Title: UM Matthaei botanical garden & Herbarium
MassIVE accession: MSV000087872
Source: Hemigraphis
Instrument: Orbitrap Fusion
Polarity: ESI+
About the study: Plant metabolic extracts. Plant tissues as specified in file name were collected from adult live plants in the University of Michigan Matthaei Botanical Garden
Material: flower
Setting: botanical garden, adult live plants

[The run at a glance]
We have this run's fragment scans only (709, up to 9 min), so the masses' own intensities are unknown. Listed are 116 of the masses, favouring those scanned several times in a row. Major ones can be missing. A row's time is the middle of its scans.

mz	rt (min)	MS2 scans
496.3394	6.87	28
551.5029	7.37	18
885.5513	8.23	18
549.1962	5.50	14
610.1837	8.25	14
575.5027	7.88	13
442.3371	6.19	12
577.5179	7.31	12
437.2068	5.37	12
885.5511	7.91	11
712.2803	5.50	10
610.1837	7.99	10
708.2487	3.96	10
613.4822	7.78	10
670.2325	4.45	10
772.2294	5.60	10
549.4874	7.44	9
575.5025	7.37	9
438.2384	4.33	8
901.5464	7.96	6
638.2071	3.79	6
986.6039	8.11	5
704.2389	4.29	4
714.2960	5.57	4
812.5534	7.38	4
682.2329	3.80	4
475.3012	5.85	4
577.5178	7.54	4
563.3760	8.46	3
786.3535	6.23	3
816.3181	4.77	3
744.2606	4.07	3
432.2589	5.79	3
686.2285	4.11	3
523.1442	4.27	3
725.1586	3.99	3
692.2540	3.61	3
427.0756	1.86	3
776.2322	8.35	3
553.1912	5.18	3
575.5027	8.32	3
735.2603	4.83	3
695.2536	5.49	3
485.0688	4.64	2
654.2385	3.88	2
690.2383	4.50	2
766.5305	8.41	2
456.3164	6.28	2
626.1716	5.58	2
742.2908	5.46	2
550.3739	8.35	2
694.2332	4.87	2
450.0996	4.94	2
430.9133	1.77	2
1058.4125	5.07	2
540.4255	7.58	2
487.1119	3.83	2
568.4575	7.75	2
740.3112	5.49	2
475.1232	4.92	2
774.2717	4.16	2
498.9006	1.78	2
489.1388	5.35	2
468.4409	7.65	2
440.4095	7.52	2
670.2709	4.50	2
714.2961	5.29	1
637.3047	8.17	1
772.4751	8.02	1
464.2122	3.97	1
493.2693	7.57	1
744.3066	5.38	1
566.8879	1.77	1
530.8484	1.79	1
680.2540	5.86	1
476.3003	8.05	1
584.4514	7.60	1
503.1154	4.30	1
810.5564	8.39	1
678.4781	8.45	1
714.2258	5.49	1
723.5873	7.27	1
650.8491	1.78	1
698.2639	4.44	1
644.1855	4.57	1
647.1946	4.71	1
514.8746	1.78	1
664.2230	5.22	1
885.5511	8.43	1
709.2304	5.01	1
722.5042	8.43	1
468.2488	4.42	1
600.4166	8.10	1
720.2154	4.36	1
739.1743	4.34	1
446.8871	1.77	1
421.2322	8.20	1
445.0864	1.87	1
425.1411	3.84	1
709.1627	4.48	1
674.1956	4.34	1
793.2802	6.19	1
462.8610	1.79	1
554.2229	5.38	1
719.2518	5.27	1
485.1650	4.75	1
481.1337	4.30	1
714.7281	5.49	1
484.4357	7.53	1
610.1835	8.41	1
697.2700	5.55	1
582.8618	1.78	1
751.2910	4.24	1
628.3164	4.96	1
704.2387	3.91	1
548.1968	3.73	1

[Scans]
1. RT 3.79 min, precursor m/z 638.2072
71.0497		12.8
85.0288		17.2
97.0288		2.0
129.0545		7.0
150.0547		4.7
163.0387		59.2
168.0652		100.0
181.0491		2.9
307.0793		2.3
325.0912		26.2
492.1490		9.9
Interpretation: C29H36NO15+; most likely C29H35NO15 as [M+H]+. No structure assigned.
Annotated peaks: 71.0497 = C4H7O+ | 85.0288 = C4H5O2+ | 129.0545 = C6H9O3+ | 150.0547 = C8H8NO2+ | 168.0652 = C8H10NO3+ | 325.0912 = C15H17O8+ | 492.1490 = C23H26NO11+

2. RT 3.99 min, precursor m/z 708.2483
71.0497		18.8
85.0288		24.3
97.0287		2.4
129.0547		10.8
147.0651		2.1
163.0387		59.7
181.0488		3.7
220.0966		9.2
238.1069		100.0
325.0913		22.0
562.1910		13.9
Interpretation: C33H42NO16+; most likely C33H41NO16 as [M+H]+. No structure assigned.
Annotated peaks: 71.0497 = C4H7O+ | 85.0288 = C4H5O2+ | 129.0547 = C6H9O3+ | 220.0966 = C12H14NO3+ | 238.1069 = C12H16NO4+ | 325.0913 = C15H17O8+ | 562.1910 = C27H32NO12+

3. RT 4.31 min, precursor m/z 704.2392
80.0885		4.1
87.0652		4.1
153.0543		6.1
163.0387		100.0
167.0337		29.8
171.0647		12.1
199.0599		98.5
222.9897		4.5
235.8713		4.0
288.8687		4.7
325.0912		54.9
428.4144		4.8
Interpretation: C30H42NO18+; most likely C30H38O18 as [M+NH4]+. No structure assigned.
Annotated peaks: 153.0543 = C8H9O3+ | 167.0337 = C8H7O4+ | 171.0647 = C8H11O4+ | 199.0599 = C9H11O5+ | 325.0912 = C15H17O8+

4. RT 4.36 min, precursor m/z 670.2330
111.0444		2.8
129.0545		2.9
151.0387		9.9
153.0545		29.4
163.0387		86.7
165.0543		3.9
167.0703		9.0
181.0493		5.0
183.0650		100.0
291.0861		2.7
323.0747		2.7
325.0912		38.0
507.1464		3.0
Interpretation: C30H40NO16+; most likely C30H36O16 as [M+NH4]+. No structure assigned.
Annotated peaks: 151.0387 = C8H7O3+ | 153.0545 = C8H9O3+ | 167.0703 = C9H11O3+ | 181.0493 = C9H9O4+ | 183.0650 = C9H11O4+ | 325.0912 = C15H17O8+

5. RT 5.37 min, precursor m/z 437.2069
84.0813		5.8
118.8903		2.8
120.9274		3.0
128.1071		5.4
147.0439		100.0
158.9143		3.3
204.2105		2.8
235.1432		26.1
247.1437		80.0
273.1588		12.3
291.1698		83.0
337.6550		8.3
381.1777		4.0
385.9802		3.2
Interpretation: C25H29N2O5+; most likely C25H28N2O5 as [M+H]+. No structure assigned.
Annotated peaks: 84.0813 = C5H10N+ | 128.1071 = C7H14NO+ | 147.0439 = C9H7O2+ | 235.1432 = C13H19N2O2+ | 247.1437 = C14H19N2O2+ | 273.1588 = C16H21N2O2+ | 291.1698 = C16H23N2O3+

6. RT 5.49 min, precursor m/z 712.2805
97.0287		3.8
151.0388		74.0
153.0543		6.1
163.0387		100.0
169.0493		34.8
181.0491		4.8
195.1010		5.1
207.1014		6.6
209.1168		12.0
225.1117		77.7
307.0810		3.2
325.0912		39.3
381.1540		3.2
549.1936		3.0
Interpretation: C33H46NO16+; most likely C33H42O16 as [M+NH4]+. No structure assigned.
Annotated peaks: 151.0388 = C8H7O3+ | 153.0543 = C8H9O3+ | 169.0493 = C8H9O4+ | 181.0491 = C9H9O4+ | 195.1010 = C11H15O3+ | 207.1014 = C12H15O3+ | 209.1168 = C12H17O3+ | 225.1117 = C12H17O4+ | 325.0912 = C15H17O8+

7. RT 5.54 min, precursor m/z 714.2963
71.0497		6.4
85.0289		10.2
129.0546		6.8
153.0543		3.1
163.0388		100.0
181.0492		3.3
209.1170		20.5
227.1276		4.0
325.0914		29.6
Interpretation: C33H48NO16+; most likely C33H44O16 as [M+NH4]+. No structure assigned.
Annotated peaks: 71.0497 = C4H7O+ | 85.0289 = C4H5O2+ | 129.0546 = C6H9O3+ | 209.1170 = C12H17O3+ | 325.0914 = C15H17O8+

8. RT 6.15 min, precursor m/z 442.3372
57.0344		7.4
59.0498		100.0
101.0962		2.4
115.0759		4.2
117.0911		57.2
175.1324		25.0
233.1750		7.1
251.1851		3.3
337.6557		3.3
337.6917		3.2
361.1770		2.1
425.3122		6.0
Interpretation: [M+NH4]+ of C21H44O8, probably PPG (7), CC(O)COC(C)COC(C)COC(C)COC(C)COC(C)COC(C)CO. Class: Organooxygen compounds.
Annotated peaks: 57.0344 = C3H5O+ | 59.0498 = C3H7O+ | 115.0759 = C6H11O2+ | 117.0911 = C6H13O2+ | 175.1324 = C9H19O3+ | 233.1750 = C12H25O4+ | 425.3122 = C21H45O8+
Chance of each structure for C21H44O8 [M+NH4]+: PPG (7), CC(O)COC(C)COC(C)COC(C)COC(C)COC(C)COC(C)CO: 0.86 | CC(O)COCC(C)OCC(C)OCC(C)OCC(C)OCC(C)OCC(C)O: 0.03 | none of these: 0.11

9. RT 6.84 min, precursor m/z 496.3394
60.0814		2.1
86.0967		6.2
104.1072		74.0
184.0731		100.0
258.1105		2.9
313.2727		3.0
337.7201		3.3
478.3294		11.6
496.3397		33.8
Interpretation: Fragments are those of a lysophosphatidylcholine. Mass fits LPC 16:0, C24H50NO7P, as [M+H]+.
Annotated peaks: 86.0967 = C5H12N+ | 104.1072 = C5H14NO+ | 184.0731 = C5H15NO4P+ | 478.3294 = C24H49NO6P+ | 496.3397 = C24H51NO7P+ precursor

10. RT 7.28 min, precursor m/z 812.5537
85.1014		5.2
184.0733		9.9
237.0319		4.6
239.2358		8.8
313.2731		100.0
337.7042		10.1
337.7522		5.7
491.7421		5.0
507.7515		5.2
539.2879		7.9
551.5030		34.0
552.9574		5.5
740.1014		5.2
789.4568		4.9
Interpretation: [M+NH4]+ of SQDG 16:0_16:0, C41H78O12S (rule-based lipid annotation).
Annotated peaks: 85.1014 = C6H13+ | 313.2731 = C19H37O3+ | 539.2879 = C25H47O10S+ | 551.5030 = C35H67O4+

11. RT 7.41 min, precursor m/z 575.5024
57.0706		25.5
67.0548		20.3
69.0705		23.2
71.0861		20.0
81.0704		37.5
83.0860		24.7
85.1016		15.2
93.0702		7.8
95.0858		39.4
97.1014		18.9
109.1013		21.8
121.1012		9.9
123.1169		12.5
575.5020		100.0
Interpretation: C37H67O4+; most likely C37H68O5 as [M+H-H2O]+. No structure assigned.
Annotated peaks: 57.0706 = C4H9+ | 67.0548 = C5H7+ | 69.0705 = C5H9+ | 71.0861 = C5H11+ | 81.0704 = C6H9+ | 83.0860 = C6H11+ | 85.1016 = C6H13+ | 93.0702 = C7H9+ | 95.0858 = C7H11+ | 97.1014 = C7H13+ | 109.1013 = C8H13+ | 121.1012 = C9H13+ | 123.1169 = C9H15+ | 575.5020 = C37H67O4+ precursor

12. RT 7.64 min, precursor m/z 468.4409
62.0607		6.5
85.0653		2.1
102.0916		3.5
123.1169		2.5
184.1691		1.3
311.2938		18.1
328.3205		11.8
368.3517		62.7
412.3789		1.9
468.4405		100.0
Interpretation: Likely CCCCCCCCCCCCCCCCCC(=O)OCCN1C(C)(C)CC(O)CC1(C)C or a close isomer (C29H57NO3, [M+H]+). Class: Fatty Acyls.
Annotated peaks: 62.0607 = C2H8NO+ | 102.0916 = C5H12NO+ | 311.2938 = C20H39O2+ | 328.3205 = C20H42NO2+ | 368.3517 = C23H46NO2+ | 468.4405 = C29H58NO3+ precursor

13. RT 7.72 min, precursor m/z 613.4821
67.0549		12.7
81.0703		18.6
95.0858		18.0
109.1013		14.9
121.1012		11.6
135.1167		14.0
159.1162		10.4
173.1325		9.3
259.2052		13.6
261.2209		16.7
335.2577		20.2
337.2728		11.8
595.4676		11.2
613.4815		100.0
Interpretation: C39H65O5+; most likely C39H64O5 as [M+H]+. No structure assigned. Class: Glycerolipids.
Annotated peaks: 67.0549 = C5H7+ | 81.0703 = C6H9+ | 95.0858 = C7H11+ | 109.1013 = C8H13+ | 121.1012 = C9H13+ | 135.1167 = C10H15+ | 159.1162 = C12H15+ | 173.1325 = C13H17+ | 259.2052 = C18H27O+ | 261.2209 = C18H29O+ | 335.2577 = C21H35O3+ | 337.2728 = C21H37O3+ | 613.4815 = C39H65O5+ precursor

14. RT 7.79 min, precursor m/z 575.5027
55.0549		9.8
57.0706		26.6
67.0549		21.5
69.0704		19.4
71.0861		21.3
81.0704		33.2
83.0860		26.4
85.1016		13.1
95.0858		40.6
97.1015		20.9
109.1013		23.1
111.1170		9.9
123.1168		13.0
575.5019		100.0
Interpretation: C37H67O4+; most likely C37H68O5 as [M+H-H2O]+. No structure assigned. Class: Glycerolipids.
Annotated peaks: 55.0549 = C4H7+ | 57.0706 = C4H9+ | 67.0549 = C5H7+ | 69.0704 = C5H9+ | 71.0861 = C5H11+ | 81.0704 = C6H9+ | 83.0860 = C6H11+ | 85.1016 = C6H13+ | 95.0858 = C7H11+ | 97.1015 = C7H13+ | 109.1013 = C8H13+ | 111.1170 = C8H15+ | 123.1168 = C9H15+ | 575.5019 = C37H67O4+ precursor

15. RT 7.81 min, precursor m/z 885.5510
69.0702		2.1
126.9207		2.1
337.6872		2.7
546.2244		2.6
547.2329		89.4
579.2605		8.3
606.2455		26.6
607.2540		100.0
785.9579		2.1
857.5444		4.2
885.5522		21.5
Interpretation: Tentatively Pheophytin-b, C=Cc1c(C)c2cc3nc(c4c5[nH]c(cc6nc(cc1[nH]2)C(C=O)=C6CC)c(C)c5C(=O)C4C(=O)OC)C(CCC(=O)OCC=C(C)CCCC(C)CCCC(C)CCCC(C)C)C3C or a related isomer (C55H72N4O6, [M+H]+). Class: Tetrapyrroles and derivatives.
Annotated peaks: 547.2329 = C33H31N4O4+ | 579.2605 = C34H35N4O5+ | 606.2455 = C35H34N4O6+• | 607.2540 = C35H35N4O6+ | 885.5522 = C55H73N4O6+ precursor

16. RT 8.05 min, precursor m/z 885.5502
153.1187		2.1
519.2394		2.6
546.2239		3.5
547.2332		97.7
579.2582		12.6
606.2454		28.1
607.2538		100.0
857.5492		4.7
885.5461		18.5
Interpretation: Tentatively Pheophytin-b, C=Cc1c(C)c2cc3nc(c4c5[nH]c(cc6nc(cc1[nH]2)C(C=O)=C6CC)c(C)c5C(=O)C4C(=O)OC)C(CCC(=O)OCC=C(C)CCCC(C)CCCC(C)CCCC(C)C)C3C or a related isomer (C55H72N4O6, [M+H]+). Class: Tetrapyrroles and derivatives.
Annotated peaks: 547.2332 = C33H31N4O4+ | 579.2582 = C34H35N4O5+ | 606.2454 = C35H34N4O6+• | 607.2538 = C35H35N4O6+ | 885.5461 = C55H73N4O6+ precursor

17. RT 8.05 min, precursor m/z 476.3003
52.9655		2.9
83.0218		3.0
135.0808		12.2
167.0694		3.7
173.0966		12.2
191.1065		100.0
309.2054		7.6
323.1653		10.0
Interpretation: [M+NH4]+ of C27H38O6, probably CCCCOCCOCC(O)COc1ccc(C(C)(C)c2ccc(OCC3CO3)cc2)cc1.
Annotated peaks: 135.0808 = C9H11O+ | 173.0966 = C12H13O+ | 191.1065 = C12H15O2+ (*C(C)(C)c1ccc(OCC2CO2)cc1) | 309.2054 = C18H29O4+ (*C(C)(C)c1ccc(OCC(O)COCCOCCCC)cc1)
Chance of each structure for C27H38O6 [M+NH4]+: CCCCOCCOCC(O)COc1ccc(C(C)(C)c2ccc(OCC3CO3)cc2)cc1: 0.77 | none of these: 0.23

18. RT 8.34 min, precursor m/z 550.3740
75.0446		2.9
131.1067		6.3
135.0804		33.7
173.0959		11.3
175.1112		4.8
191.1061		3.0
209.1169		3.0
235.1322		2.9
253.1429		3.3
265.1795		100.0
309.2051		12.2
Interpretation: [M+NH4]+ of C31H48O7; best candidate, uncertain: CCCCOCCOCC(O)COc1ccc(C(C)(C)c2ccc(OCC(O)COCCCC)cc2)cc1. Class: Benzene and substituted derivatives.
Annotated peaks: 131.1067 = C7H15O2+ | 135.0804 = C9H11O+ | 173.0959 = C12H13O+ | 175.1112 = C12H15O+ | 265.1795 = C16H25O3+ | 309.2051 = C18H29O4+
Chance of each structure for C31H48O7 [M+NH4]+: CCCCOCCOCC(O)COc1ccc(C(C)(C)c2ccc(OCC(O)COCCCC)cc2)cc1: 0.65 | CC(C)COCCOCC(O)COc1ccc(C(C)(C)c2ccc(OCC(O)COCC(C)C)cc2)cc1 (in silico): 0.03 | none of these: 0.32

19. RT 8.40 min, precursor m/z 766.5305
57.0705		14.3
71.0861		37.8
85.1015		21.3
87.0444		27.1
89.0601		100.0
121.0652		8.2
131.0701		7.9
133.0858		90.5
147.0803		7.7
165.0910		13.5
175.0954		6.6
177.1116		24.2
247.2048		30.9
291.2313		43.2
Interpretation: Tentatively CCCCCCCCCc1ccc(OCCOCCOCCOCCOCCOCCOCCOCCOCCOCCOCCOCCO)cc1 or a related isomer (C39H72O13, [M+NH4]+). Class: Phenol ethers.
Annotated peaks: 57.0705 = C4H9+ | 71.0861 = C5H11+ | 85.1015 = C6H13+ | 87.0444 = C4H7O2+ | 89.0601 = C4H9O2+ | 121.0652 = C8H9O+ | 131.0701 = C6H11O3+ | 133.0858 = C6H13O3+ | 147.0803 = C10H11O+ | 165.0910 = C10H13O2+ | 177.1116 = C8H17O4+ | 247.2048 = C17H27O+ | 291.2313 = C19H31O2+
Chance of each structure for C39H72O13 [M+NH4]+: CCCCCCCCCc1ccc(OCCOCCOCCOCCOCCOCCOCCOCCOCCOCCOCCOCCO)cc1: 0.34 | CCCCCCC(C)(C)c1ccc(OCCOCCOCCOCCOCCOCCOCCOCCOCCOCCOCCOCCO)cc1: 0.10 | CCC(C)CCC(CC)c1ccc(OCCOCCOCCOCCOCCOCCOCCOCCOCCOCCOCCOCCO)cc1: 0.06 | CCCCC(CCCC)c1ccc(OCCOCCOCCOCCOCCOCCOCCOCCOCCOCCOCCOCCO)cc1: 0.03 | none of these: 0.47

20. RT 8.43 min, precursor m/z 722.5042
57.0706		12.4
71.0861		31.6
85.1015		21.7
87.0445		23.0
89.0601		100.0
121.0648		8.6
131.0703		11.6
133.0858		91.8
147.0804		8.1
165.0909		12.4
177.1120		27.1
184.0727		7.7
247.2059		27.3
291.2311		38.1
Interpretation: Tentatively CCCCCCCCCc1ccc(OCCOCCOCCOCCOCCOCCOCCOCCOCCOCCOCCO)cc1 or a related isomer (C37H68O12, [M+NH4]+). Class: Phenol ethers.
Annotated peaks: 57.0706 = C4H9+ | 71.0861 = C5H11+ | 85.1015 = C6H13+ | 87.0445 = C4H7O2+ | 89.0601 = C4H9O2+ | 121.0648 = C8H9O+ | 131.0703 = C6H11O3+ | 133.0858 = C6H13O3+ | 147.0804 = C10H11O+ | 165.0909 = C10H13O2+ | 177.1120 = C8H17O4+ | 247.2059 = C17H27O+ | 291.2311 = C19H31O2+
Chance of each structure for C37H68O12 [M+NH4]+: CCCCCCCCCc1ccc(OCCOCCOCCOCCOCCOCCOCCOCCOCCOCCOCCO)cc1: 0.37 | CCCCCCC(C)(C)c1ccc(OCCOCCOCCOCCOCCOCCOCCOCCOCCOCCOCCO)cc1: 0.11 | CCC(C)CCC(CC)c1ccc(OCCOCCOCCOCCOCCOCCOCCOCCOCCOCCOCCO)cc1: 0.06 | none of these: 0.46

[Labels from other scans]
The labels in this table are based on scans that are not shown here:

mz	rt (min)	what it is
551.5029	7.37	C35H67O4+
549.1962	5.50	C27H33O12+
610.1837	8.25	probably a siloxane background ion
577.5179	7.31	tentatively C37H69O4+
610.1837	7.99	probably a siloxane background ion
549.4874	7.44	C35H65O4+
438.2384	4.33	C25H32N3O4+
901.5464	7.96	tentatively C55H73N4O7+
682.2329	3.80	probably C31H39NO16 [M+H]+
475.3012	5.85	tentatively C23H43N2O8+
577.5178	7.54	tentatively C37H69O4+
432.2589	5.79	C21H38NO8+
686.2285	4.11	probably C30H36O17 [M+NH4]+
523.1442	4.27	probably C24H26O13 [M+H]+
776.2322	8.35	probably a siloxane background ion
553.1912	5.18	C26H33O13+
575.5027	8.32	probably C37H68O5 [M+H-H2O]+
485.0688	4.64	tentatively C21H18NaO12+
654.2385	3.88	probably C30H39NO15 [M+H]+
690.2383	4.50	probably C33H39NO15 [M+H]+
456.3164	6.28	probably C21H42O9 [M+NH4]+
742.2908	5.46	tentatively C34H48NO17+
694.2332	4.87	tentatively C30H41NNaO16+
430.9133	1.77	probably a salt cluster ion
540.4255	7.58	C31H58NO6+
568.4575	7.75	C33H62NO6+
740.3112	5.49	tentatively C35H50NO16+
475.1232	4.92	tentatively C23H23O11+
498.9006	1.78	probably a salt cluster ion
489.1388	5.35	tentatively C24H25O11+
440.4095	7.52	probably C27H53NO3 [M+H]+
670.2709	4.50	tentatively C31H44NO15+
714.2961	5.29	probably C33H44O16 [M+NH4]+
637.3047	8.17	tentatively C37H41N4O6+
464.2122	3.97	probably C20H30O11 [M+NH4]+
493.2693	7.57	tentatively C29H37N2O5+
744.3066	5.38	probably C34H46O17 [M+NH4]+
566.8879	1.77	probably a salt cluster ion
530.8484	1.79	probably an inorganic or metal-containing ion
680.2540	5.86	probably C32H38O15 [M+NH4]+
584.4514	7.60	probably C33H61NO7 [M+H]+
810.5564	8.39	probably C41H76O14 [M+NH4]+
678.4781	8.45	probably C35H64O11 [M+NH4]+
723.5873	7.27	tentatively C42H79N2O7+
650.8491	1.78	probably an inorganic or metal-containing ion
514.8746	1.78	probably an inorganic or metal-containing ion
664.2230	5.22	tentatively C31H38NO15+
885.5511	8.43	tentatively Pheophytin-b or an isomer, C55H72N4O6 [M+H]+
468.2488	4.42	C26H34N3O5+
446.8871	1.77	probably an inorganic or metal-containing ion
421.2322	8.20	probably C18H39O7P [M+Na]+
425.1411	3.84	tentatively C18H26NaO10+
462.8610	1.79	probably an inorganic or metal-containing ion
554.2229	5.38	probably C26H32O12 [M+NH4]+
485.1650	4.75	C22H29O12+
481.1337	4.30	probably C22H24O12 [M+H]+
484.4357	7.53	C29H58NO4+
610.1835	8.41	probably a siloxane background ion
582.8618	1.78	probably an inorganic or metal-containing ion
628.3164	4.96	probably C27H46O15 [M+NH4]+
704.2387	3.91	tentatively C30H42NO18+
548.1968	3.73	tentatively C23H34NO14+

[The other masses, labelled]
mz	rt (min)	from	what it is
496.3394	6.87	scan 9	LPC 16:0, C24H50NO7P [M+H]+
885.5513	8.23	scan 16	tentatively Pheophytin-b or an isomer, C55H72N4O6 [M+H]+
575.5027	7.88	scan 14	probably C37H68O5 [M+H-H2O]+
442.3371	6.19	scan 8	likely PPG (7), C21H44O8 [M+NH4]+, usually a lab contaminant
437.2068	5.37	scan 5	probably C25H28N2O5 [M+H]+
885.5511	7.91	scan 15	tentatively Pheophytin-b or an isomer, C55H72N4O6 [M+H]+
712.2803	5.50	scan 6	probably C33H42O16 [M+NH4]+
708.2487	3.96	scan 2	probably C33H41NO16 [M+H]+
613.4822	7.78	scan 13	probably C39H64O5 [M+H]+
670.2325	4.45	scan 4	probably C30H36O16 [M+NH4]+
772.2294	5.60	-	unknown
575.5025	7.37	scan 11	probably C37H68O5 [M+H-H2O]+
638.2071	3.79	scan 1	probably C29H35NO15 [M+H]+
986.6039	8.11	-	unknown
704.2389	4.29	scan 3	probably C30H38O18 [M+NH4]+
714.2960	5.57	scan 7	probably C33H44O16 [M+NH4]+
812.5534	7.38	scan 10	SQDG 16:0_16:0, C41H78O12S [M+NH4]+
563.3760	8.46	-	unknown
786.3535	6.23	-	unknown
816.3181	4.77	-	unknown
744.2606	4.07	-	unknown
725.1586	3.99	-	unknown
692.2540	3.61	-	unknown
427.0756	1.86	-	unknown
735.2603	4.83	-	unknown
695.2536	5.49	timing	probably [M+H]+ of the molecule that gives 712.2803 (C33H42O16)
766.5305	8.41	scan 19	tentatively CCCCCCCCCc1ccc(OCCOCCOCCOCCOCCOCCOCCOCCOCCOCCOCCOCCO)cc1 or an isomer, C39H72O13 [M+NH4]+, usually a lab contaminant
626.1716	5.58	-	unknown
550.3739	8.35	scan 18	tentatively CCCCOCCOCC(O)COc1ccc(C(C)(C)c2ccc(OCC(O)COCCCC)cc2)cc1, C31H48O7 [M+NH4]+, usually a lab contaminant
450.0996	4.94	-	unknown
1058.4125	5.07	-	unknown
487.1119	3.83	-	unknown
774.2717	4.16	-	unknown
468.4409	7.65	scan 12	likely CCCCCCCCCCCCCCCCCC(=O)OCCN1C(C)(C)CC(O)CC1(C)C or an isomer, C29H57NO3 [M+H]+, usually a lab contaminant
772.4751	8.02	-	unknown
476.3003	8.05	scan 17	likely CCCCOCCOCC(O)COc1ccc(C(C)(C)c2ccc(OCC3CO3)cc2)cc1, C27H38O6 [M+NH4]+, usually a lab contaminant
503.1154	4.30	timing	probably [M+Na]+ of the molecule that gives 481.1337 (C22H24O12)
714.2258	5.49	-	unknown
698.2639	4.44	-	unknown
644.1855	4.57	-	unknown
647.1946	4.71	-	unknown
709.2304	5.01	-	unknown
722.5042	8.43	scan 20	tentatively CCCCCCCCCc1ccc(OCCOCCOCCOCCOCCOCCOCCOCCOCCOCCOCCO)cc1 or an isomer, C37H68O12 [M+NH4]+, usually a lab contaminant
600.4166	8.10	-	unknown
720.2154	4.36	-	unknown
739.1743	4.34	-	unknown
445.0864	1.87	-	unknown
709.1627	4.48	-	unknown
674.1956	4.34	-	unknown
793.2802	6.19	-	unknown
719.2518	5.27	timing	probably [M+Na]+ of the molecule that gives 714.2961 (C33H44O16)
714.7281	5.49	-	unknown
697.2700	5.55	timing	probably [M+H]+ of the molecule that gives 714.2960 (C33H44O16)
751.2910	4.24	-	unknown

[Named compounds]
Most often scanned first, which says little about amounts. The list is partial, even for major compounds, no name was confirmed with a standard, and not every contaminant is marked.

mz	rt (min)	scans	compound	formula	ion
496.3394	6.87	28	LPC 16:0	C24H50NO7P	[M+H]+
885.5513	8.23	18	tentatively Pheophytin-b or an isomer	C55H72N4O6	[M+H]+
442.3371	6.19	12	likely PPG (7), usually a lab contaminant	C21H44O8	[M+NH4]+
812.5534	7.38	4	SQDG 16:0_16:0	C41H78O12S	[M+NH4]+
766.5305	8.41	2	tentatively CCCCCCCCCc1ccc(OCCOCCOCCOCCOCCOCCOCCOCCOCCOCCOCCOCCO)cc1 or an isomer, usually a lab contaminant	C39H72O13	[M+NH4]+
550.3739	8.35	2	tentatively CCCCOCCOCC(O)COc1ccc(C(C)(C)c2ccc(OCC(O)COCCCC)cc2)cc1, usually a lab contaminant	C31H48O7	[M+NH4]+
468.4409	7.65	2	likely CCCCCCCCCCCCCCCCCC(=O)OCCN1C(C)(C)CC(O)CC1(C)C or an isomer, usually a lab contaminant	C29H57NO3	[M+H]+
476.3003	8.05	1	likely CCCCOCCOCC(O)COc1ccc(C(C)(C)c2ccc(OCC3CO3)cc2)cc1, usually a lab contaminant	C27H38O6	[M+NH4]+
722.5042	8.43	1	tentatively CCCCCCCCCc1ccc(OCCOCCOCCOCCOCCOCCOCCOCCOCCOCCOCCO)cc1 or an isomer, usually a lab contaminant	C37H68O12	[M+NH4]+